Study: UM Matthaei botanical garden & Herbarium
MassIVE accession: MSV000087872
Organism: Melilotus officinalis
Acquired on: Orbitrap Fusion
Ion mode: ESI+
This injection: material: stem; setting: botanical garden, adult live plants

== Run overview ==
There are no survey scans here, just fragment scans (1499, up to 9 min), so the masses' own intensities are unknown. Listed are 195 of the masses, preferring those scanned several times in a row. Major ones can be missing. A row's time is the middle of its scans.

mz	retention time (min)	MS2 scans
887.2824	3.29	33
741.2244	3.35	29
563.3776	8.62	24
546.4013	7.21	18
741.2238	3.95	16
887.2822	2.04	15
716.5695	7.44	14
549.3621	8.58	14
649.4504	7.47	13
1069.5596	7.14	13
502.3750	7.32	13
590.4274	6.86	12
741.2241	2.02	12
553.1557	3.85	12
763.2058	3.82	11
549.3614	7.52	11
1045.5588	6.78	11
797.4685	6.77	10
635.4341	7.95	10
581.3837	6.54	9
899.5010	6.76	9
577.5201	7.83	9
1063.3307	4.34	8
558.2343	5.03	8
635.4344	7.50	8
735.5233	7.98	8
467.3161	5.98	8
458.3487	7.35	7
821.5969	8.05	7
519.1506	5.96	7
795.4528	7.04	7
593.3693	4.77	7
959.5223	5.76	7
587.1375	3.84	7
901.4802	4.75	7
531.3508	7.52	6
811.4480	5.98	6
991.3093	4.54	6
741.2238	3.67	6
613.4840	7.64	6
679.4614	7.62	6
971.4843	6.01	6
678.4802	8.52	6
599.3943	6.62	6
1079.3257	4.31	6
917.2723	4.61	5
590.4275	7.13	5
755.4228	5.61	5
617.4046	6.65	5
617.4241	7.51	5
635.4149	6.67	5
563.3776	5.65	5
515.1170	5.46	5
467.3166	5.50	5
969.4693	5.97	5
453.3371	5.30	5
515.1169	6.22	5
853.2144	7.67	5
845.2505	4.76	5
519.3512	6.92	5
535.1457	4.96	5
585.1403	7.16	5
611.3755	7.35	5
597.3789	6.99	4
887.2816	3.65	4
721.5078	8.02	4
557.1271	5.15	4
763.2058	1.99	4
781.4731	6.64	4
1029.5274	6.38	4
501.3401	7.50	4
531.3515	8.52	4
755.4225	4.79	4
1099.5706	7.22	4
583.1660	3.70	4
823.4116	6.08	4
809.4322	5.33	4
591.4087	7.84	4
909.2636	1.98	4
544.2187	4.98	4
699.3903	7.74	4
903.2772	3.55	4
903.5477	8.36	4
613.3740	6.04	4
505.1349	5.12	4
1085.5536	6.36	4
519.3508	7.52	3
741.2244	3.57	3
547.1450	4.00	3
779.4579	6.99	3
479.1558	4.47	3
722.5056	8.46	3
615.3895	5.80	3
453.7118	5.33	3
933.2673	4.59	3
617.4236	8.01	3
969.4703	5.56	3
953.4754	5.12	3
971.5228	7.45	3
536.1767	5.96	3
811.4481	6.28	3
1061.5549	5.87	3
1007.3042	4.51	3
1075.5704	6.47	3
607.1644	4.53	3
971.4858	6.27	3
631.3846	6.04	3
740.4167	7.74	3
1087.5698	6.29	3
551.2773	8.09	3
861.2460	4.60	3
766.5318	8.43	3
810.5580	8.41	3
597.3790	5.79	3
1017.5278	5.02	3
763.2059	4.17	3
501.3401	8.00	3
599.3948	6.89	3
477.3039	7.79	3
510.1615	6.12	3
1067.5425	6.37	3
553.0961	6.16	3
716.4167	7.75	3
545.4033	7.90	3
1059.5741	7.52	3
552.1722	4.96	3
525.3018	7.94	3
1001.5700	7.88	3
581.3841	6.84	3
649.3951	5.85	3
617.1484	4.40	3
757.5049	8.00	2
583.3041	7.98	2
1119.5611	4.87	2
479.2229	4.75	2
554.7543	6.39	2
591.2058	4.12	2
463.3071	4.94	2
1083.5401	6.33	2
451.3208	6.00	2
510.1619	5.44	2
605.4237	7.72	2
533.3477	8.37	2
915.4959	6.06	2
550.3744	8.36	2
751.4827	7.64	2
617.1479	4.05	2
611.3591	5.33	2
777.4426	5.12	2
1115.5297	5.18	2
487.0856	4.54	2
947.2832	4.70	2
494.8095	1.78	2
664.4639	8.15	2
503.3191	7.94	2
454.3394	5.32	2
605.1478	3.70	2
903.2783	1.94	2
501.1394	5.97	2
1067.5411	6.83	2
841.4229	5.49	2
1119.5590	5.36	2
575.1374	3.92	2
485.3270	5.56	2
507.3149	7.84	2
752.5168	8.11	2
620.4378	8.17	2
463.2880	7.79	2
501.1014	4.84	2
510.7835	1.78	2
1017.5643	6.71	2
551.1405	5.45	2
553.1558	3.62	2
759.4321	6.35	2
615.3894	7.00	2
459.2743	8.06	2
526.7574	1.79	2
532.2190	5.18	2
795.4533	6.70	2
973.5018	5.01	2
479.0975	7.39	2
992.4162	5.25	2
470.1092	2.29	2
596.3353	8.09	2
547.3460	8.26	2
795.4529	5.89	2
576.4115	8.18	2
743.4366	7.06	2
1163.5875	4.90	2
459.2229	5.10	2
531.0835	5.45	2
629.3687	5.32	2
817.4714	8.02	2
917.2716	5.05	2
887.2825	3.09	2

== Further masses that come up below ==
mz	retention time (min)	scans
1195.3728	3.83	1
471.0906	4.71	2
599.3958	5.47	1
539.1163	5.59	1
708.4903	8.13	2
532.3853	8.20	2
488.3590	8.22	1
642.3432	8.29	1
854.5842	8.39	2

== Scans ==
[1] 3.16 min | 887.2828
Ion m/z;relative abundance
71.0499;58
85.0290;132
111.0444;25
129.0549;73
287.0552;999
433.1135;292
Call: Tentatively Astrasikokioside I, CC1OC(OCC2OC(Oc3c(-c4ccc(O)cc4)oc4cc(OC5OC(C)C(O)C(O)C5O)cc(O)c4c3=O)C(OC3OC(C)C(O)C(O)C3O)C(O)C2O)C(O)C(O)C1O or a related isomer (C39H50O23, [M+H]+). Confidence 0.53. Class: Flavonoids.
Assigned peaks: m/z 71.0499 C4H7O+; m/z 85.0290 C4H5O2+; m/z 129.0549 C6H9O3+; m/z 287.0552 C15H11O6+; m/z 433.1135 C21H21O10+
Possible structures for C39H50O23 [M+H]+ (probability): Astrasikokioside I, CC1OC(OCC2OC(Oc3c(-c4ccc(O)cc4)oc4cc(OC5OC(C)C(O)C(O)C5O)cc(O)c4c3=O)C(OC3OC(C)C(O)C(O)C3O)C(O)C2O)C(O)C(O)C1O (0.27); Kaempferol 3-isorhamninoside-7-rhamnoside, CC1OC(Oc2cc(O)c3c(=O)c(OC4OC(COC5OC(C)C(OC6OC(C)C(O)C(O)C6O)C(O)C5O)C(O)C(O)C4O)c(-c4ccc(O)cc4)oc3c2)C(O)C(O)C1O (0.07); CC1OC(Oc2cc(O)c3c(=O)c(OC4OC(COC5OC(C)C(O)C(O)C5OC5OC(C)C(O)C(O)C5O)C(O)C(O)C4O)c(-c4ccc(O)cc4)oc3c2)C(O)C(O)C1O (0.04); other (0.62)

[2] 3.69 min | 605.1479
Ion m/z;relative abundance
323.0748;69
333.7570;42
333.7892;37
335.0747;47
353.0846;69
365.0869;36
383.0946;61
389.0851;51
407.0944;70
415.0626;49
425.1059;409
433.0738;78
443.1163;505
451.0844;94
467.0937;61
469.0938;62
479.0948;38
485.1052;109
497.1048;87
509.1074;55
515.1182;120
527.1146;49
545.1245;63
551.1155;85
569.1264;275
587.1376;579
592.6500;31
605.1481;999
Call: Tentatively O=C(CC(=O)c1c(O)c(C2OCC(O)C(O)C2O)c(O)c(C2OC(CO)C(O)C(O)C2O)c1O)c1ccc(O)cc1 or a related isomer (C26H30O15, [M+Na]+). Confidence 0.51.
Assigned peaks: m/z 353.0846 C14H18NaO9+; m/z 365.0869 C17H17O9+; m/z 383.0946 C15H20NaO10+; m/z 407.0944 C17H20NaO10+ (C9H10O5 lost); m/z 415.0626 C18H16NaO10+ (C8H14O5 lost); m/z 425.1059 C17H22NaO11+ (C9H8O4 lost); m/z 433.0738 C18H18NaO11+ (C8H12O4 lost); m/z 443.1163 C17H24NaO12+ (C9H6O3 lost); m/z 451.0844 C18H20NaO12+ (C8H10O3 lost); m/z 467.0937 C22H20NaO10+ (C4H10O5 lost); m/z 469.0938 C18H22NaO13+ (C8H8O2 lost); m/z 485.1052 C22H22NaO11+ (C4H8O4 lost); m/z 497.1048 C23H22NaO11+ (C3H8O4 lost); m/z 527.1146 C24H24NaO12+ (C2H6O3 lost); m/z 545.1245 C24H26NaO13+ (C2H4O2 lost); m/z 587.1376 C26H28NaO14+ (H2O lost); m/z 605.1481 C26H30NaO15+ (precursor)
Possible structures for C26H30O15 [M+Na]+ (probability): O=C(CC(=O)c1c(O)c(C2OCC(O)C(O)C2O)c(O)c(C2OC(CO)C(O)C(O)C2O)c1O)c1ccc(O)cc1 (0.37); other (0.63)

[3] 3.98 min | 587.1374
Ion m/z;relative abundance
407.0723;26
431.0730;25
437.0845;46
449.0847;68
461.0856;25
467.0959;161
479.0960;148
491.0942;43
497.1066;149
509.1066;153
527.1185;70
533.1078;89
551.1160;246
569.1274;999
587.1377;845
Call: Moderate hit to Schaftoside, O=c1cc(-c2ccc(O)cc2)oc2c(C3OCC(O)C(O)C3O)c(O)c(C3OC(CO)C(O)C(O)C3O)c(O)c12; C26H28O14 as [M+Na]+. The formula is firmer than the structure. Alternative with the same formula: Isoschaftoside (O=c1cc(-c2ccc(O)cc2)oc2c(C3OC(CO)C(O)C(O)C3O)c(O)c(C3OCC(O)C(O)C3O)c(O)c12). (Phenylpropanoids and polyketides > Flavonoids).
Assigned peaks: m/z 407.0723 C20H16NaO8+ (C6H12O6 lost); m/z 437.0845 C21H18NaO9+ (C5H10O5 lost); m/z 449.0847 C22H18NaO9+ (C4H10O5 lost); m/z 569.1274 C26H26NaO13+ (H2O lost); m/z 587.1377 C26H28NaO14+ (precursor)

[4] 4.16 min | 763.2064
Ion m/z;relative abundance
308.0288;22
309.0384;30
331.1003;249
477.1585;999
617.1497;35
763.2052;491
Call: [M+Na]+ of C33H40O19: Clitorin, CC1OC(OCC2OC(Oc3c(-c4ccc(O)cc4)oc4cc(O)cc(O)c4c3=O)C(OC3OC(C)C(O)C(O)C3O)C(O)C2O)C(O)C(O)C1O, or an isomer much like it. Confidence 0.97. Class: Flavonoids.
Assigned peaks: m/z 331.1003 C12H20NaO9+; m/z 763.2052 C33H40NaO19+ (precursor)
Possible structures for C33H40O19 [M+Na]+ (probability): Clitorin, CC1OC(OCC2OC(Oc3c(-c4ccc(O)cc4)oc4cc(O)cc(O)c4c3=O)C(OC3OC(C)C(O)C(O)C3O)C(O)C2O)C(O)C(O)C1O (0.22); CC1OC(OCC2OC(Oc3c(-c4ccc(O)cc4)oc4cc(O)cc(O)c4c3=O)C(O)C(OC3OC(C)C(O)C(O)C3O)C2O)C(O)C(O)C1O (0.09); other (0.69)

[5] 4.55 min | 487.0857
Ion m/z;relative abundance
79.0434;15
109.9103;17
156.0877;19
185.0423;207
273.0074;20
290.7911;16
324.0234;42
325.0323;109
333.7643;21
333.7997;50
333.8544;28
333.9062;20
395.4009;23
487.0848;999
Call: Likely Myricitrin, CC1OC(Oc2c(-c3cc(O)c(O)c(O)c3)oc3cc(O)cc(O)c3c2=O)C(O)C(O)C1O or a close isomer (C21H20O12, [M+Na]+). Confidence 0.85. Class: Flavonoids. This scan alone may not settle the call.
Assigned peaks: m/z 185.0423 C6H10NaO5+; m/z 324.0234 C15H9NaO7+•; m/z 325.0323 C15H10NaO7+ (C6H10O5 lost); m/z 487.0848 C21H20NaO12+ (precursor)
Possible structures for C21H20O12 [M+Na]+ (probability): Myricitrin, CC1OC(Oc2c(-c3cc(O)c(O)c(O)c3)oc3cc(O)cc(O)c3c2=O)C(O)C(O)C1O (0.37); other (0.63)

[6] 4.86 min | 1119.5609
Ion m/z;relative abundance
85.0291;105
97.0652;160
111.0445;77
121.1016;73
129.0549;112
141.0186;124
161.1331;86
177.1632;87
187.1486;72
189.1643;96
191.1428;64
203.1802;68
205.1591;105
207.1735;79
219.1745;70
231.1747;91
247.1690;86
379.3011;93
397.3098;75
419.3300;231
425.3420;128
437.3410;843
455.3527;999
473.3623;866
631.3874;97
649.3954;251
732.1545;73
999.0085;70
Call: Tentatively CC1OC(OC2C(OC3C(OC4CCC5(C)C(CCC6(C)C5CC=C5C7CC(C)(COC8OC(CO)C(O)C(O)C8O)CC(=O)C7(C)CCC56C)C4(C)CO)OC(C(=O)O)C(O)C3O)OC(CO)C(O)C2O)C(O)C(O)C1O or a related isomer (C54H86O24, [M+H]+). Confidence 0.51. Class: Prenol lipids.
Assigned peaks: m/z 85.0291 C4H5O2+; m/z 97.0652 C6H9O+; m/z 111.0445 C6H7O2+; m/z 121.1016 C9H13+; m/z 129.0549 C6H9O3+; m/z 141.0186 C6H5O4+; m/z 161.1331 C12H17+; m/z 177.1632 C13H21+; m/z 187.1486 C14H19+; m/z 189.1643 C14H21+; m/z 191.1428 C13H19O+; m/z 203.1802 C15H23+; m/z 205.1591 C14H21O+; m/z 207.1735 C14H23O+; m/z 219.1745 C15H23O+; m/z 231.1747 C16H23O+; m/z 247.1690 C16H23O2+; m/z 379.3011 C27H39O+; m/z 397.3098 C27H41O2+; m/z 419.3300 C30H43O+; m/z 425.3420 C29H45O2+; m/z 437.3410 C30H45O2+; m/z 455.3527 C30H47O3+; m/z 473.3623 C30H49O4+; m/z 649.3954 C36H57O10+
Possible structures for C54H86O24 [M+H]+ (probability): CC1OC(OC2C(OC3C(OC4CCC5(C)C(CCC6(C)C5CC=C5C7CC(C)(COC8OC(CO)C(O)C(O)C8O)CC(=O)C7(C)CCC56C)C4(C)CO)OC(C(=O)O)C(O)C3O)OC(CO)C(O)C2O)C(O)C(O)C1O (0.11); other (0.89)

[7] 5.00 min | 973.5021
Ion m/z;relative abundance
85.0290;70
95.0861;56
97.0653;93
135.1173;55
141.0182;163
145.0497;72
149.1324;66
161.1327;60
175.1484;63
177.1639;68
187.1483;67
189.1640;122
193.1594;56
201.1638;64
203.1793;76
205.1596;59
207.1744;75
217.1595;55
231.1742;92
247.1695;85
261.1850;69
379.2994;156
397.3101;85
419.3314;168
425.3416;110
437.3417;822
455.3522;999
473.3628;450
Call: Tentatively CC1(C)CCC2(C(=O)OC3OC(CO)C(O)C(O)C3O)CCC3(C)C(=CCC4C5(C)CCC(OC6OC(C(=O)O)C(O)C(O)C6OC6OC(CO)C(O)C(O)C6O)C(C)(CO)C5CCC43C)C2C1 or a related isomer (C48H76O20, [M+H]+). Confidence 0.51.
Assigned peaks: m/z 85.0290 C4H5O2+; m/z 95.0861 C7H11+; m/z 97.0653 C6H9O+; m/z 135.1173 C10H15+; m/z 141.0182 C6H5O4+; m/z 145.0497 C6H9O4+; m/z 149.1324 C11H17+; m/z 161.1327 C12H17+; m/z 175.1484 C13H19+; m/z 177.1639 C13H21+; m/z 187.1483 C14H19+; m/z 189.1640 C14H21+; m/z 193.1594 C13H21O+; m/z 201.1638 C15H21+; m/z 203.1793 C15H23+; m/z 205.1596 C14H21O+; m/z 207.1744 C14H23O+; m/z 217.1595 C15H21O+; m/z 231.1742 C16H23O+; m/z 247.1695 C16H23O2+; m/z 261.1850 C17H25O2+; m/z 379.2994 C27H39O+; m/z 397.3101 C27H41O2+; m/z 419.3314 C30H43O+; m/z 425.3416 C29H45O2+; m/z 437.3417 C30H45O2+; m/z 455.3522 C30H47O3+; m/z 473.3628 C30H49O4+

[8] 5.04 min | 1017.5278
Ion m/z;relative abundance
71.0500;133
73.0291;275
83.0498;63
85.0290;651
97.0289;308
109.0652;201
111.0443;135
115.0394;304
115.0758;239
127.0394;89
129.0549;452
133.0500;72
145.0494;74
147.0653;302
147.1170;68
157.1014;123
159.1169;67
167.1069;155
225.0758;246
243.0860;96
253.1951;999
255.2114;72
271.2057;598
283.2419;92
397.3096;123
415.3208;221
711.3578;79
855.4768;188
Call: Tentatively coreajaponins A, CC(CCC1(O)OC2CC3C4CC=C5CC(OC6OC(CO)C(OC7OCC(O)C(O)C7O)C(O)C6OC6OC(C)C(O)C(O)C6O)CCC5(C)C4CCC3(C)C2C1C)COC1OC(CO)C(O)C(O)C1O or a related isomer (C50H82O22, [M+H-H2O]+). Confidence 0.52. Class: Steroids and steroid derivatives.
Assigned peaks: m/z 71.0500 C4H7O+; m/z 73.0291 C3H5O2+; m/z 83.0498 C5H7O+; m/z 85.0290 C4H5O2+; m/z 97.0289 C5H5O2+; m/z 109.0652 C7H9O+; m/z 111.0443 C6H7O2+; m/z 115.0394 C5H7O3+; m/z 115.0758 C6H11O2+; m/z 127.0394 C6H7O3+; m/z 129.0549 C6H9O3+; m/z 133.0500 C5H9O4+; m/z 145.0494 C6H9O4+; m/z 147.0653 C6H11O4+; m/z 147.1170 C11H15+; m/z 157.1014 C12H13+; m/z 159.1169 C12H15+; m/z 167.1069 C10H15O2+; m/z 225.0758 C11H13O5+; m/z 243.0860 C11H15O6+; m/z 253.1951 C19H25+; m/z 255.2114 C19H27+; m/z 271.2057 C19H27O+; m/z 283.2419 C21H31+; m/z 397.3096 C27H41O2+; m/z 415.3208 C27H43O3+; m/z 711.3578 C36H55O14+; m/z 855.4768 C44H71O16+ (C6H10O5 lost)

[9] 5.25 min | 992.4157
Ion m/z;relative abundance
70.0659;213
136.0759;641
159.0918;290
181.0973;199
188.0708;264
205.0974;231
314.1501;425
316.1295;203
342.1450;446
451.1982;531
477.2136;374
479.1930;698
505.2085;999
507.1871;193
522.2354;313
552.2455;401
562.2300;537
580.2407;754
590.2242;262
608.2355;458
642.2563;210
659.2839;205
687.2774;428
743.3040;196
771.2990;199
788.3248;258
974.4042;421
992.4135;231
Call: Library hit: Legumenin; C50H57N9O13; [M+H]+; CC(C)C1NC(=O)C2NC(=O)C(Cc3ccc(O)cc3)NC(=O)C3CCCN3C(=O)C3CC(Oc4ccc(cc4)CC(NC1=O)C(=O)NC(C(C)O)C(=O)NC(C(=O)O)Cc1cn2c2ccccc12)C(=O)N3.
Assigned peaks: m/z 70.0659 C4H8N+ pyrrolinium (proline/pyrrolidine immonium); m/z 136.0759 C8H10NO+ tyrosine immonium; m/z 159.0918 C10H11N2+ tryptophan immonium; m/z 181.0973 C9H13N2O2+; m/z 188.0708 C11H10NO2+; m/z 205.0974 C11H13N2O2+; m/z 314.1501 C17H20N3O3+; m/z 974.4042 C50H56N9O12+ (H2O lost); m/z 992.4135 C50H58N9O13+ (precursor)

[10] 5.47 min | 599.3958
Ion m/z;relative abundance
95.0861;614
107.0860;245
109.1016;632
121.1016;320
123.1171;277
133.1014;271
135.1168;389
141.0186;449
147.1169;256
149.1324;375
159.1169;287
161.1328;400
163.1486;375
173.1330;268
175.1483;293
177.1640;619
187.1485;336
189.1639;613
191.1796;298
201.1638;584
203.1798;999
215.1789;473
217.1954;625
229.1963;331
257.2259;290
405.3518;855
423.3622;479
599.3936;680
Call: Tentatively soyasapogenol B 3-O-beta-glucuronide, CC1(C)CC(O)C2(C)CCC3(C)C(=CCC4C5(C)CCC(OC6OC(C(=O)O)C(O)C(O)C6O)C(C)(CO)C5CCC43C)C2C1 or a related isomer (C36H58O9, [M+H-2H2O]+). Confidence 0.51.
Assigned peaks: m/z 95.0861 C7H11+; m/z 107.0860 C8H11+; m/z 109.1016 C8H13+; m/z 121.1016 C9H13+; m/z 123.1171 C9H15+; m/z 133.1014 C10H13+; m/z 135.1168 C10H15+; m/z 141.0186 C6H5O4+; m/z 147.1169 C11H15+; m/z 149.1324 C11H17+; m/z 159.1169 C12H15+; m/z 161.1328 C12H17+; m/z 163.1486 C12H19+; m/z 173.1330 C13H17+; m/z 175.1483 C13H19+; m/z 177.1640 C13H21+; m/z 187.1485 C14H19+; m/z 189.1639 C14H21+; m/z 191.1796 C14H23+; m/z 201.1638 C15H21+; m/z 203.1798 C15H23+; m/z 215.1789 C16H23+; m/z 217.1954 C16H25+; m/z 229.1963 C17H25+; m/z 257.2259 C19H29+; m/z 405.3518 C30H45+ (C6H10O7 lost); m/z 423.3622 C30H47O+ (C6H8O6 lost); m/z 599.3936 C36H55O7+ (precursor)
Possible structures for C36H58O9 [M+H-2H2O]+ (probability): soyasapogenol B 3-O-beta-glucuronide, CC1(C)CC(O)C2(C)CCC3(C)C(=CCC4C5(C)CCC(OC6OC(C(=O)O)C(O)C(O)C6O)C(C)(CO)C5CCC43C)C2C1 (0.24); other (0.76)

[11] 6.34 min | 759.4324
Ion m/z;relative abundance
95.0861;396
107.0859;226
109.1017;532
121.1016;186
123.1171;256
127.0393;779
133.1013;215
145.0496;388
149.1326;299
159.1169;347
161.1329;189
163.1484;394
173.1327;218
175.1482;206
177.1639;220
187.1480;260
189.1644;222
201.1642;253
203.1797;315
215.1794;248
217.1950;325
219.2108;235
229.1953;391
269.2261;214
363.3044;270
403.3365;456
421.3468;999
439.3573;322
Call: Tentatively CC1(C)CCC2(C(=O)O)CCC3(C)C(=CCC4C5(C)CCC(OC6OC(C(=O)O)C(O)C(OC7OC(CO)C(O)C(O)C7O)C6O)C(C)(C)C5CCC43C)C2C1 or a related isomer (C42H66O14, [M+H-2H2O]+). Confidence 0.51.
Assigned peaks: m/z 95.0861 C7H11+; m/z 107.0859 C8H11+; m/z 109.1017 C8H13+; m/z 121.1016 C9H13+; m/z 123.1171 C9H15+; m/z 127.0393 C6H7O3+; m/z 133.1013 C10H13+; m/z 145.0496 C6H9O4+; m/z 149.1326 C11H17+; m/z 159.1169 C12H15+; m/z 161.1329 C12H17+; m/z 163.1484 C12H19+; m/z 173.1327 C13H17+; m/z 175.1482 C13H19+; m/z 177.1639 C13H21+; m/z 187.1480 C14H19+; m/z 189.1644 C14H21+; m/z 201.1642 C15H21+; m/z 203.1797 C15H23+; m/z 215.1794 C16H23+; m/z 217.1950 C16H25+; m/z 219.2108 C16H27+; m/z 229.1953 C17H25+; m/z 269.2261 C20H29+; m/z 363.3044 C27H39+; m/z 403.3365 C30H43+; m/z 421.3468 C30H45O+; m/z 439.3573 C30H47O2+

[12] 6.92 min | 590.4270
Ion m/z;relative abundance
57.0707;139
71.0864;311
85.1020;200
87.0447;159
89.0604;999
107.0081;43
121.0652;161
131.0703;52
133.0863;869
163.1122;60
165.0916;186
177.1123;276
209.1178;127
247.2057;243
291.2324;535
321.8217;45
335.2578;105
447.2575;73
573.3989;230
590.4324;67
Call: Tentatively CCCCCCCCCc1ccc(OCCOCCOCCOCCOCCOCCOCCOCCO)cc1 or a related isomer (C31H56O9, [M+NH4]+). Confidence 0.53. Class: Phenol ethers.
Assigned peaks: m/z 57.0707 C4H9+; m/z 71.0864 C5H11+; m/z 85.1020 C6H13+; m/z 87.0447 C4H7O2+; m/z 121.0652 C8H9O+; m/z 131.0703 C6H11O3+; m/z 163.1122 C11H15O+; m/z 165.0916 C10H13O2+; m/z 209.1178 C12H17O3+; m/z 247.2057 C17H27O+; m/z 291.2324 C19H31O2+; m/z 447.2575 C22H39O9+ (C9H21N lost); m/z 573.3989 C31H57O9+ (NH3 lost); m/z 590.4324 C31H60NO9+ (precursor)
Possible structures for C31H56O9 [M+NH4]+ (probability): CCCCCCCCCc1ccc(OCCOCCOCCOCCOCCOCCOCCOCCO)cc1 (0.42); CCCCCCC(C)(C)c1ccc(OCCOCCOCCOCCOCCOCCOCCOCCO)cc1 (0.07); CCC(C)CCC(CC)c1ccc(OCCOCCOCCOCCOCCOCCOCCOCCO)cc1 (0.03); other (0.48)

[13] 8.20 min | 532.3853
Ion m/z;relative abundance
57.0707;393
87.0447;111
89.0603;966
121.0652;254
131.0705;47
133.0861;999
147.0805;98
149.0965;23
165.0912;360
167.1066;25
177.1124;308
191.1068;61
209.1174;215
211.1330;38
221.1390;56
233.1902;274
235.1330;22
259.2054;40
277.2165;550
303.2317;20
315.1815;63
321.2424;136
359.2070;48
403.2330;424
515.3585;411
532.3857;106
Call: [M+NH4]+ of C28H50O8, probably CC(C)(C)CC(C)(C)c1ccc(OCCOCCOCCOCCOCCOCCOCCO)cc1. Confidence 0.79. Class: Benzene and substituted derivatives.
Assigned peaks: m/z 57.0707 C4H9+ from *C(C)(C)C; m/z 87.0447 C4H7O2+; m/z 121.0652 C8H9O+; m/z 131.0705 C6H11O3+; m/z 147.0805 C10H11O+; m/z 165.0912 C10H13O2+; m/z 191.1068 C12H15O2+; m/z 209.1174 C12H17O3+; m/z 233.1902 C16H25O+ from *CCOc1ccc(C(C)(C)CC(C)(C)C)cc1; m/z 259.2054 C18H27O+; m/z 277.2165 C18H29O2+ from *CCOCCOc1ccc(C(C)(C)CC(C)(C)C)cc1; m/z 315.1815 C16H27O6+; m/z 359.2070 C18H31O7+ (C10H23NO lost); m/z 403.2330 C20H35O8+ from *c1ccc(OCCOCCOCCOCCOCCOCCOCCO)cc1; m/z 515.3585 C28H51O8+ (NH3 lost); m/z 532.3857 C28H54NO8+ (precursor)
Possible structures for C28H50O8 [M+NH4]+ (probability): CC(C)(C)CC(C)(C)c1ccc(OCCOCCOCCOCCOCCOCCOCCO)cc1 (0.79); other (0.21)

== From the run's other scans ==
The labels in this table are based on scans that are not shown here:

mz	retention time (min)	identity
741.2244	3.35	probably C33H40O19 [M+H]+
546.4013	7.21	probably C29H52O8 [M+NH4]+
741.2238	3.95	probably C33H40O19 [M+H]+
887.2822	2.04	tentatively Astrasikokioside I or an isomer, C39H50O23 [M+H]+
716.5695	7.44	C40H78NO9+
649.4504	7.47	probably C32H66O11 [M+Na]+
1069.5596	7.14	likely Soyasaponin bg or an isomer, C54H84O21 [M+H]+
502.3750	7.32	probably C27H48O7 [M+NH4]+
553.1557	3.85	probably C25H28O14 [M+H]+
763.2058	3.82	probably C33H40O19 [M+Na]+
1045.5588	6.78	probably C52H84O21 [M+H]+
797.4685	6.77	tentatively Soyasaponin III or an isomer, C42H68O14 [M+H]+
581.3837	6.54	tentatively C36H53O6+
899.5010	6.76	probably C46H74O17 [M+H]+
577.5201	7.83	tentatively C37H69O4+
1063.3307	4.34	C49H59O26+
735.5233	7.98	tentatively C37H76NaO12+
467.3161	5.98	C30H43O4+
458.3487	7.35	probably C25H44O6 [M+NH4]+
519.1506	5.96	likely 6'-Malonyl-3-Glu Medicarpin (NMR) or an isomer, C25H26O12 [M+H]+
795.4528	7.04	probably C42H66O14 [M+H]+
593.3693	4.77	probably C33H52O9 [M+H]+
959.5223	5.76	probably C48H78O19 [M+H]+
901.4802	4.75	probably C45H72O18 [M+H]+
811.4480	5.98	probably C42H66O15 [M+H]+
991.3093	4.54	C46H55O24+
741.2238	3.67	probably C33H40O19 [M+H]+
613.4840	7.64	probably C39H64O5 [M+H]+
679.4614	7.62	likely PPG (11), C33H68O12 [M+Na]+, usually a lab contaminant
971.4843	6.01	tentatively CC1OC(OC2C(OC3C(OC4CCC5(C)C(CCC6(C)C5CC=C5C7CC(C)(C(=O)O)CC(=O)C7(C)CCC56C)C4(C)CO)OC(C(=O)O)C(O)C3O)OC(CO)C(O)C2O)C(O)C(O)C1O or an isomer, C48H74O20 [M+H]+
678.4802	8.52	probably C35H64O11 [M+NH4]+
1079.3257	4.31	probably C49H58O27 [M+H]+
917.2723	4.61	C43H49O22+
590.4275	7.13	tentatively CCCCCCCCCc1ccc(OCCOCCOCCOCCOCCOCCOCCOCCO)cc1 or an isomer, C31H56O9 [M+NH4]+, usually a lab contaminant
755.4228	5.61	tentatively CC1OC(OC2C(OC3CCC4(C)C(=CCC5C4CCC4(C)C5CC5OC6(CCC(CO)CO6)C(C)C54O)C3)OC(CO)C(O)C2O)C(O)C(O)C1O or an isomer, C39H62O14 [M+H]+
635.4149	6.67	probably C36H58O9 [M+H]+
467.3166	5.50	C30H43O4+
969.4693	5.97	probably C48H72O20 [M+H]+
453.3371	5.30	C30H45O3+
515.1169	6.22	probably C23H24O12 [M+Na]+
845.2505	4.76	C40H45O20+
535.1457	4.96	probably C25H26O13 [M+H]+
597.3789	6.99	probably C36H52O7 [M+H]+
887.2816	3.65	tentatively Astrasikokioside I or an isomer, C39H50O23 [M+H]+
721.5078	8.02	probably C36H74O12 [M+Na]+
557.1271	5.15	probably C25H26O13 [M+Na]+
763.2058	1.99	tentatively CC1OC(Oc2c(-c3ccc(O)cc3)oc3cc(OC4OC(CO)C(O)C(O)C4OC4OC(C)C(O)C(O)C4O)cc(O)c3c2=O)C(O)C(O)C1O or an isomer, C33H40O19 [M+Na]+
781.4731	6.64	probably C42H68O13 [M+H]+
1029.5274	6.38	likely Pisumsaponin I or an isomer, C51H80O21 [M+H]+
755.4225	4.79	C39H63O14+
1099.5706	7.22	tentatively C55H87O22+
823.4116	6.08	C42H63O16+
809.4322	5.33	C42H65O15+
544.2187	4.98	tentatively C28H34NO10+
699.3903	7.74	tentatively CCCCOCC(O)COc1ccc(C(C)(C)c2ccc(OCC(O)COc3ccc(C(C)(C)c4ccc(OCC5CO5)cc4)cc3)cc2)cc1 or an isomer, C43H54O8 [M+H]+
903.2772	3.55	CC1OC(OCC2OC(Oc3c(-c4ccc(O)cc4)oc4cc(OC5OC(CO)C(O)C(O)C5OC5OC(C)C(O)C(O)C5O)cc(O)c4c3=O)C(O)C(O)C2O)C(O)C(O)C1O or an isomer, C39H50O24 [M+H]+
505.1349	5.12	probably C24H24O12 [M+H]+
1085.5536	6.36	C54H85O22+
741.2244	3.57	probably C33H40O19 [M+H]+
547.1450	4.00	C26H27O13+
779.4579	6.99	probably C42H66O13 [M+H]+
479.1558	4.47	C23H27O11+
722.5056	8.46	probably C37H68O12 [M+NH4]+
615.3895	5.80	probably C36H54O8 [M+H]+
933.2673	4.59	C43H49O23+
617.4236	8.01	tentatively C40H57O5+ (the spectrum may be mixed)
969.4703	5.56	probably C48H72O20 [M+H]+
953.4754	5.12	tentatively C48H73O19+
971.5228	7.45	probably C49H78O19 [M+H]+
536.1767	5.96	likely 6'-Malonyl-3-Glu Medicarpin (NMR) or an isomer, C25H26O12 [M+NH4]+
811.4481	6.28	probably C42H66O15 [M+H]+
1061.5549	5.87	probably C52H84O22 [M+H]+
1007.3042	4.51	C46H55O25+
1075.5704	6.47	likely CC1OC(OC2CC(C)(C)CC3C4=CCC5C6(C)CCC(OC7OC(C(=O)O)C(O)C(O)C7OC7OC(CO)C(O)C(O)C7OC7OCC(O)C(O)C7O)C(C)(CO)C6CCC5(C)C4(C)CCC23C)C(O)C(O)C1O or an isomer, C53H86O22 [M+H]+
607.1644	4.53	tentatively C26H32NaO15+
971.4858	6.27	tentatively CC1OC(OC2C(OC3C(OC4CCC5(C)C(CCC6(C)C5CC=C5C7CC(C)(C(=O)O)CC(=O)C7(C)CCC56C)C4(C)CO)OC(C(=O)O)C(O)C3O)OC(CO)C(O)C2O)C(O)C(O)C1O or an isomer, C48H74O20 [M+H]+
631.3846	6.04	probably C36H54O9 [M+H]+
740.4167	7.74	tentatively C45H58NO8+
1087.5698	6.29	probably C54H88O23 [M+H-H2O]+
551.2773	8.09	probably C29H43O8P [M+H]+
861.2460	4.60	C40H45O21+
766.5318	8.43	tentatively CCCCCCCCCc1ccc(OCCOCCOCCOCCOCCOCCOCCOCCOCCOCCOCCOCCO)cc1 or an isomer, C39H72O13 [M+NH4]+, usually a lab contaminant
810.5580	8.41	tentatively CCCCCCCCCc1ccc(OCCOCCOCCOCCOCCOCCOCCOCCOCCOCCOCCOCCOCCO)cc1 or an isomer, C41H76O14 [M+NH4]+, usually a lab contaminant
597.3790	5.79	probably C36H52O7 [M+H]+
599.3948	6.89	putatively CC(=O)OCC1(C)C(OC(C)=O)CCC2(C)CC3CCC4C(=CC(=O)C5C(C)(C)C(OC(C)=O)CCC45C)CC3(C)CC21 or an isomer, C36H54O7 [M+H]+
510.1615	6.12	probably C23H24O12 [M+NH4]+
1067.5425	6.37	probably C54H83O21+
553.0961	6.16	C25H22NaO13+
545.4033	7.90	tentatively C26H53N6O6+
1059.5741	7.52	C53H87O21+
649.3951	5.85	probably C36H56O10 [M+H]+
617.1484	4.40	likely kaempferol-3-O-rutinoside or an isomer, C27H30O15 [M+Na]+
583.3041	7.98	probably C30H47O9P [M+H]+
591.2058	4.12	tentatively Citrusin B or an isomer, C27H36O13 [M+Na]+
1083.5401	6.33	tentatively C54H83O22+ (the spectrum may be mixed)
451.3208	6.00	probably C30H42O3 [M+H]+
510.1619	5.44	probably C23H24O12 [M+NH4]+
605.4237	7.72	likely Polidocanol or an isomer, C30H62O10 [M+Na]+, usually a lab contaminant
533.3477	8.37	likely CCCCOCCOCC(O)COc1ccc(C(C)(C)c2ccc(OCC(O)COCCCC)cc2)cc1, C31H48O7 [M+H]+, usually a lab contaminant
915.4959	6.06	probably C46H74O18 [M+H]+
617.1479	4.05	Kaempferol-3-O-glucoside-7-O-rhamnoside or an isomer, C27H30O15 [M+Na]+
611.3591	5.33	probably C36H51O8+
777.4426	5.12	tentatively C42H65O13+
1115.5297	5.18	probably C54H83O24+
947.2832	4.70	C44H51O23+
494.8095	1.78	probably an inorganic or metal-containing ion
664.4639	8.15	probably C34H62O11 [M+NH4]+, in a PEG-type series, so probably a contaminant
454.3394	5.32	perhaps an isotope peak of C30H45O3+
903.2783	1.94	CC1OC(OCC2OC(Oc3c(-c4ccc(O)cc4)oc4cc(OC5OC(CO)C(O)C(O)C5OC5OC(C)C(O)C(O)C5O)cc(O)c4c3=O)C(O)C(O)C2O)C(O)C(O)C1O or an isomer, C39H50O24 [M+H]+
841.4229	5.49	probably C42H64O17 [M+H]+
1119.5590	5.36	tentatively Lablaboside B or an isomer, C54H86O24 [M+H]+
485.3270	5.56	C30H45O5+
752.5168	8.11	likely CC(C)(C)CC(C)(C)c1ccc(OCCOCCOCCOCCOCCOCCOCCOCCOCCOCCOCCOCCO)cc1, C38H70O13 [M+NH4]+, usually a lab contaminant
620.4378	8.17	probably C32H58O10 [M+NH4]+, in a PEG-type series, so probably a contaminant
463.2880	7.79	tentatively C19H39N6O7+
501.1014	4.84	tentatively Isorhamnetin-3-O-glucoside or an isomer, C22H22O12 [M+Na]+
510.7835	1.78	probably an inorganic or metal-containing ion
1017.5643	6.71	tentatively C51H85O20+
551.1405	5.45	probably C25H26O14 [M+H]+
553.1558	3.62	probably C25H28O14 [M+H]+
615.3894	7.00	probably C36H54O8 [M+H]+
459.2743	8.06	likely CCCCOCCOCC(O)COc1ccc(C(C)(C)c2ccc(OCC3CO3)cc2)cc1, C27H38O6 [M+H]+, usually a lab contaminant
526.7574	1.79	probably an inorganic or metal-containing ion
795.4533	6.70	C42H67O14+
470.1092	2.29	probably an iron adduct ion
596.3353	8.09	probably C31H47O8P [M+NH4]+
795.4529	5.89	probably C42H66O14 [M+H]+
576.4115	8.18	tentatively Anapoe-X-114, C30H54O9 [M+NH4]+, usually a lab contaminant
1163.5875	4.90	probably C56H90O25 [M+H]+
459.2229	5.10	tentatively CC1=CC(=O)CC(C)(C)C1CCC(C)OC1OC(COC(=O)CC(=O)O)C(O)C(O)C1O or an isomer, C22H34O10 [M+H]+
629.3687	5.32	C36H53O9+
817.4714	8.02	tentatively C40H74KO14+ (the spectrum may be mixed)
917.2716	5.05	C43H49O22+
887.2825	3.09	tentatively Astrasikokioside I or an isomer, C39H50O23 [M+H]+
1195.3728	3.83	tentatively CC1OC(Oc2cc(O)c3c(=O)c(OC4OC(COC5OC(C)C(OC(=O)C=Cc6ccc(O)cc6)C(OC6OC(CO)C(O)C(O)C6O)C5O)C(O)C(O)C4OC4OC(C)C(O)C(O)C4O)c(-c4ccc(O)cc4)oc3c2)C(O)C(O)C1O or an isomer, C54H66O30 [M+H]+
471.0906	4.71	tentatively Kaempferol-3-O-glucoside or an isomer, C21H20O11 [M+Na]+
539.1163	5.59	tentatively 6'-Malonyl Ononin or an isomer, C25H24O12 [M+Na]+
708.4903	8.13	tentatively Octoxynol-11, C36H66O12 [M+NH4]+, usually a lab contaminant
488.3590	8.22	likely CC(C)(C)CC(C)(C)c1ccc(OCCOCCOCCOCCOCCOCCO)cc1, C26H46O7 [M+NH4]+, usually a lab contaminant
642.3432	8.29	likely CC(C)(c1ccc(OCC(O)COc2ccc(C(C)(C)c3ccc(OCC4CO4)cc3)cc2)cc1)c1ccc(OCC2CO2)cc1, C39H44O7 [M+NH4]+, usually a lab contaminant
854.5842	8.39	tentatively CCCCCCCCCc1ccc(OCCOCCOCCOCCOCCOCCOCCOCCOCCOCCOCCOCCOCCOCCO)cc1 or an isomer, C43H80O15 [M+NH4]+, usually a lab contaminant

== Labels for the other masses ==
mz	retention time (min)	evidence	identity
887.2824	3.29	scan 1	tentatively Astrasikokioside I or an isomer, C39H50O23 [M+H]+
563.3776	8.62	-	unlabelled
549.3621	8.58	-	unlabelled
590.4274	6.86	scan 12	tentatively CCCCCCCCCc1ccc(OCCOCCOCCOCCOCCOCCOCCOCCO)cc1 or an isomer, C31H56O9 [M+NH4]+, usually a lab contaminant
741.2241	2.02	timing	probably [M+H]+ of the molecule that gives 763.2058 (C33H40O19)
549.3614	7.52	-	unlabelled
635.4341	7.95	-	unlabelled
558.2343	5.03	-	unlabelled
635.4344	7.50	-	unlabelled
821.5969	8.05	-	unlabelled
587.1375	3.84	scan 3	tentatively Schaftoside or an isomer, C26H28O14 [M+Na]+
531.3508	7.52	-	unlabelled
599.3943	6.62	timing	probably [M+H-2H2O]+ of the molecule that gives 635.4149 (C36H58O9)
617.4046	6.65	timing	probably [M+H-H2O]+ of the molecule that gives 635.4149 (C36H58O9)
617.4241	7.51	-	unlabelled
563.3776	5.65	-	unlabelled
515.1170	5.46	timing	probably [M+Na]+ of the molecule that gives 510.1619 (C23H24O12)
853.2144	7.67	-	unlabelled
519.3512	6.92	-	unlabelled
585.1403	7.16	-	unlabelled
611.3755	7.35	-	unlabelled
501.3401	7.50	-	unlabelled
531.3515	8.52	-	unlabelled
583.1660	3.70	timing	probably [M+H]+ of the molecule that gives 605.1478 (C26H30O15)
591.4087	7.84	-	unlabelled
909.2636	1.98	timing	probably [M+Na]+ of the molecule that gives 887.2822 (tentatively Astrasikokioside I or an isomer)
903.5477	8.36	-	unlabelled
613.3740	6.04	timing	probably [M+H-H2O]+ of the molecule that gives 631.3846 (C36H54O9)
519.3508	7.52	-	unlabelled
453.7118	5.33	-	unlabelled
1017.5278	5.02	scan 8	tentatively coreajaponins A or an isomer, C50H82O22 [M+H-H2O]+
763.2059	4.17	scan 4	Clitorin or an isomer, C33H40O19 [M+Na]+
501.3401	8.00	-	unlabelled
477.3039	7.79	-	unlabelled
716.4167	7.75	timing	probably [M+NH4]+ of the molecule that gives 699.3903 (C43H54O8)
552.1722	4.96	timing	probably [M+NH4]+ of the molecule that gives 535.1457 (C25H26O13)
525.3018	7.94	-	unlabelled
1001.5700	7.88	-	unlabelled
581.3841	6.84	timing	probably [M+H-H2O]+ of the molecule that gives 599.3948 (C36H54O7)
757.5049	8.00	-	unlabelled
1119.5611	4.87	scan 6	tentatively CC1OC(OC2C(OC3C(OC4CCC5(C)C(CCC6(C)C5CC=C5C7CC(C)(COC8OC(CO)C(O)C(O)C8O)CC(=O)C7(C)CCC56C)C4(C)CO)OC(C(=O)O)C(O)C3O)OC(CO)C(O)C2O)C(O)C(O)C1O or an isomer, C54H86O24 [M+H]+
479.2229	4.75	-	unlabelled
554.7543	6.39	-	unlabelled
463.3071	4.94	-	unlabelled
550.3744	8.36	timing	probably [M+NH4]+ of the molecule that gives 533.3477 (C31H48O7), usually a lab contaminant
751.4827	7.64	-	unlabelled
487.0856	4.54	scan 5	likely Myricitrin or an isomer, C21H20O12 [M+Na]+
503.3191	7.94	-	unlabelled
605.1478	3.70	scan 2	tentatively O=C(CC(=O)c1c(O)c(C2OCC(O)C(O)C2O)c(O)c(C2OC(CO)C(O)C(O)C2O)c1O)c1ccc(O)cc1 or an isomer, C26H30O15 [M+Na]+
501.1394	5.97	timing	probably [M+H-H2O]+ of the molecule that gives 519.1506 (likely 6'-Malonyl-3-Glu Medicarpin (NMR) or an isomer)
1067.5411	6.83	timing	probably [M+Na]+ of the molecule that gives 1045.5588 (C52H84O21)
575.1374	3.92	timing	probably [M+Na]+ of the molecule that gives 553.1557 (C25H28O14)
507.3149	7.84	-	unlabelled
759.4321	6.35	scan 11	tentatively CC1(C)CCC2(C(=O)O)CCC3(C)C(=CCC4C5(C)CCC(OC6OC(C(=O)O)C(O)C(OC7OC(CO)C(O)C(O)C7O)C6O)C(C)(C)C5CCC43C)C2C1 or an isomer, C42H66O14 [M+H-2H2O]+
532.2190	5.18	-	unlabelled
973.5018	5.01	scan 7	tentatively CC1(C)CCC2(C(=O)OC3OC(CO)C(O)C(O)C3O)CCC3(C)C(=CCC4C5(C)CCC(OC6OC(C(=O)O)C(O)C(O)C6OC6OC(CO)C(O)C(O)C6O)C(C)(CO)C5CCC43C)C2C1 or an isomer, C48H76O20 [M+H]+
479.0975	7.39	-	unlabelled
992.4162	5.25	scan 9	putatively Legumenin, C50H57N9O13 [M+H]+
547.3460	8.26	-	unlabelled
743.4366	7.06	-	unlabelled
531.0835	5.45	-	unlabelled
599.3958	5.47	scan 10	tentatively soyasapogenol B 3-O-beta-glucuronide or an isomer, C36H58O9 [M+H-2H2O]+
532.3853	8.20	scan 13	likely CC(C)(C)CC(C)(C)c1ccc(OCCOCCOCCOCCOCCOCCOCCO)cc1, C28H50O8 [M+NH4]+, usually a lab contaminant

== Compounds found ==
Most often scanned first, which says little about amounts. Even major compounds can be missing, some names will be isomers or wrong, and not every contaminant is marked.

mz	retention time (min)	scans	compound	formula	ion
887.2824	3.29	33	tentatively Astrasikokioside I or an isomer	C39H50O23	[M+H]+
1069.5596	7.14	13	likely Soyasaponin bg or an isomer	C54H84O21	[M+H]+
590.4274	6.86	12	tentatively CCCCCCCCCc1ccc(OCCOCCOCCOCCOCCOCCOCCOCCO)cc1 or an isomer, usually a lab contaminant	C31H56O9	[M+NH4]+
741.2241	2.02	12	tentatively CC1OC(Oc2c(-c3ccc(O)cc3)oc3cc(OC4OC(CO)C(O)C(O)C4OC4OC(C)C(O)C(O)C4O)cc(O)c3c2=O)C(O)C(O)C1O or an isomer	C33H40O19	probably [M+H]+
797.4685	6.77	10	tentatively Soyasaponin III or an isomer	C42H68O14	[M+H]+
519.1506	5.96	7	likely 6'-Malonyl-3-Glu Medicarpin (NMR) or an isomer	C25H26O12	[M+H]+
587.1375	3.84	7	tentatively Schaftoside or an isomer	C26H28O14	[M+Na]+
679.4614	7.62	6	likely PPG (11), usually a lab contaminant	C33H68O12	[M+Na]+
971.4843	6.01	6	tentatively CC1OC(OC2C(OC3C(OC4CCC5(C)C(CCC6(C)C5CC=C5C7CC(C)(C(=O)O)CC(=O)C7(C)CCC56C)C4(C)CO)OC(C(=O)O)C(O)C3O)OC(CO)C(O)C2O)C(O)C(O)C1O or an isomer	C48H74O20	[M+H]+
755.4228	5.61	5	tentatively CC1OC(OC2C(OC3CCC4(C)C(=CCC5C4CCC4(C)C5CC5OC6(CCC(CO)CO6)C(C)C54O)C3)OC(CO)C(O)C2O)C(O)C(O)C1O or an isomer	C39H62O14	[M+H]+
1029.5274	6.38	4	likely Pisumsaponin I or an isomer	C51H80O21	[M+H]+
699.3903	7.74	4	tentatively CCCCOCC(O)COc1ccc(C(C)(C)c2ccc(OCC(O)COc3ccc(C(C)(C)c4ccc(OCC5CO5)cc4)cc3)cc2)cc1 or an isomer	C43H54O8	[M+H]+
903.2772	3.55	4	CC1OC(OCC2OC(Oc3c(-c4ccc(O)cc4)oc4cc(OC5OC(CO)C(O)C(O)C5OC5OC(C)C(O)C(O)C5O)cc(O)c4c3=O)C(O)C(O)C2O)C(O)C(O)C1O or an isomer	C39H50O24	[M+H]+
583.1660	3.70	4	tentatively O=C(CC(=O)c1c(O)c(C2OCC(O)C(O)C2O)c(O)c(C2OC(CO)C(O)C(O)C2O)c1O)c1ccc(O)cc1 or an isomer	C26H30O15	probably [M+H]+
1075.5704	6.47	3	likely CC1OC(OC2CC(C)(C)CC3C4=CCC5C6(C)CCC(OC7OC(C(=O)O)C(O)C(O)C7OC7OC(CO)C(O)C(O)C7OC7OCC(O)C(O)C7O)C(C)(CO)C6CCC5(C)C4(C)CCC23C)C(O)C(O)C1O or an isomer	C53H86O22	[M+H]+
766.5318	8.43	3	tentatively CCCCCCCCCc1ccc(OCCOCCOCCOCCOCCOCCOCCOCCOCCOCCOCCOCCO)cc1 or an isomer, usually a lab contaminant	C39H72O13	[M+NH4]+
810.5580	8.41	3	tentatively CCCCCCCCCc1ccc(OCCOCCOCCOCCOCCOCCOCCOCCOCCOCCOCCOCCOCCO)cc1 or an isomer, usually a lab contaminant	C41H76O14	[M+NH4]+
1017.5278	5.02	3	tentatively coreajaponins A or an isomer	C50H82O22	[M+H-H2O]+
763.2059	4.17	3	Clitorin or an isomer	C33H40O19	[M+Na]+
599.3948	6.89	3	putatively CC(=O)OCC1(C)C(OC(C)=O)CCC2(C)CC3CCC4C(=CC(=O)C5C(C)(C)C(OC(C)=O)CCC45C)CC3(C)CC21 or an isomer	C36H54O7	[M+H]+
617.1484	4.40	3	likely kaempferol-3-O-rutinoside or an isomer	C27H30O15	[M+Na]+
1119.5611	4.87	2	tentatively CC1OC(OC2C(OC3C(OC4CCC5(C)C(CCC6(C)C5CC=C5C7CC(C)(COC8OC(CO)C(O)C(O)C8O)CC(=O)C7(C)CCC56C)C4(C)CO)OC(C(=O)O)C(O)C3O)OC(CO)C(O)C2O)C(O)C(O)C1O or an isomer	C54H86O24	[M+H]+
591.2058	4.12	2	tentatively Citrusin B or an isomer	C27H36O13	[M+Na]+
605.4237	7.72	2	likely Polidocanol or an isomer, usually a lab contaminant	C30H62O10	[M+Na]+
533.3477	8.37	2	likely CCCCOCCOCC(O)COc1ccc(C(C)(C)c2ccc(OCC(O)COCCCC)cc2)cc1, usually a lab contaminant	C31H48O7	[M+H]+
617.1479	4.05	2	Kaempferol-3-O-glucoside-7-O-rhamnoside or an isomer	C27H30O15	[M+Na]+
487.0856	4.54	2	likely Myricitrin or an isomer	C21H20O12	[M+Na]+
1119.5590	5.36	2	tentatively Lablaboside B or an isomer	C54H86O24	[M+H]+
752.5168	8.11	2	likely CC(C)(C)CC(C)(C)c1ccc(OCCOCCOCCOCCOCCOCCOCCOCCOCCOCCOCCOCCO)cc1, usually a lab contaminant	C38H70O13	[M+NH4]+
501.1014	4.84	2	tentatively Isorhamnetin-3-O-glucoside or an isomer	C22H22O12	[M+Na]+
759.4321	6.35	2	tentatively CC1(C)CCC2(C(=O)O)CCC3(C)C(=CCC4C5(C)CCC(OC6OC(C(=O)O)C(O)C(OC7OC(CO)C(O)C(O)C7O)C6O)C(C)(C)C5CCC43C)C2C1 or an isomer	C42H66O14	[M+H-2H2O]+
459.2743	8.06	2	likely CCCCOCCOCC(O)COc1ccc(C(C)(C)c2ccc(OCC3CO3)cc2)cc1, usually a lab contaminant	C27H38O6	[M+H]+
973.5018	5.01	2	tentatively CC1(C)CCC2(C(=O)OC3OC(CO)C(O)C(O)C3O)CCC3(C)C(=CCC4C5(C)CCC(OC6OC(C(=O)O)C(O)C(O)C6OC6OC(CO)C(O)C(O)C6O)C(C)(CO)C5CCC43C)C2C1 or an isomer	C48H76O20	[M+H]+
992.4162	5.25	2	putatively Legumenin	C50H57N9O13	[M+H]+
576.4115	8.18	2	tentatively Anapoe-X-114, usually a lab contaminant	C30H54O9	[M+NH4]+
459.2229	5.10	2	tentatively CC1=CC(=O)CC(C)(C)C1CCC(C)OC1OC(COC(=O)CC(=O)O)C(O)C(O)C1O or an isomer	C22H34O10	[M+H]+
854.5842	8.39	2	tentatively CCCCCCCCCc1ccc(OCCOCCOCCOCCOCCOCCOCCOCCOCCOCCOCCOCCOCCOCCO)cc1 or an isomer, usually a lab contaminant	C43H80O15	[M+NH4]+
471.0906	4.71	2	tentatively Kaempferol-3-O-glucoside or an isomer	C21H20O11	[M+Na]+
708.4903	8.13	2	tentatively Octoxynol-11, usually a lab contaminant	C36H66O12	[M+NH4]+
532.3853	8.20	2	likely CC(C)(C)CC(C)(C)c1ccc(OCCOCCOCCOCCOCCOCCOCCO)cc1, usually a lab contaminant	C28H50O8	[M+NH4]+
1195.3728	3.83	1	tentatively CC1OC(Oc2cc(O)c3c(=O)c(OC4OC(COC5OC(C)C(OC(=O)C=Cc6ccc(O)cc6)C(OC6OC(CO)C(O)C(O)C6O)C5O)C(O)C(O)C4OC4OC(C)C(O)C(O)C4O)c(-c4ccc(O)cc4)oc3c2)C(O)C(O)C1O or an isomer	C54H66O30	[M+H]+
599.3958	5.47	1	tentatively soyasapogenol B 3-O-beta-glucuronide or an isomer	C36H58O9	[M+H-2H2O]+
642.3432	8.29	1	likely CC(C)(c1ccc(OCC(O)COc2ccc(C(C)(C)c3ccc(OCC4CO4)cc3)cc2)cc1)c1ccc(OCC2CO2)cc1, usually a lab contaminant	C39H44O7	[M+NH4]+
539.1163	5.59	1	tentatively 6'-Malonyl Ononin or an isomer	C25H24O12	[M+Na]+
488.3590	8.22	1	likely CC(C)(C)CC(C)(C)c1ccc(OCCOCCOCCOCCOCCOCCO)cc1, usually a lab contaminant	C26H46O7	[M+NH4]+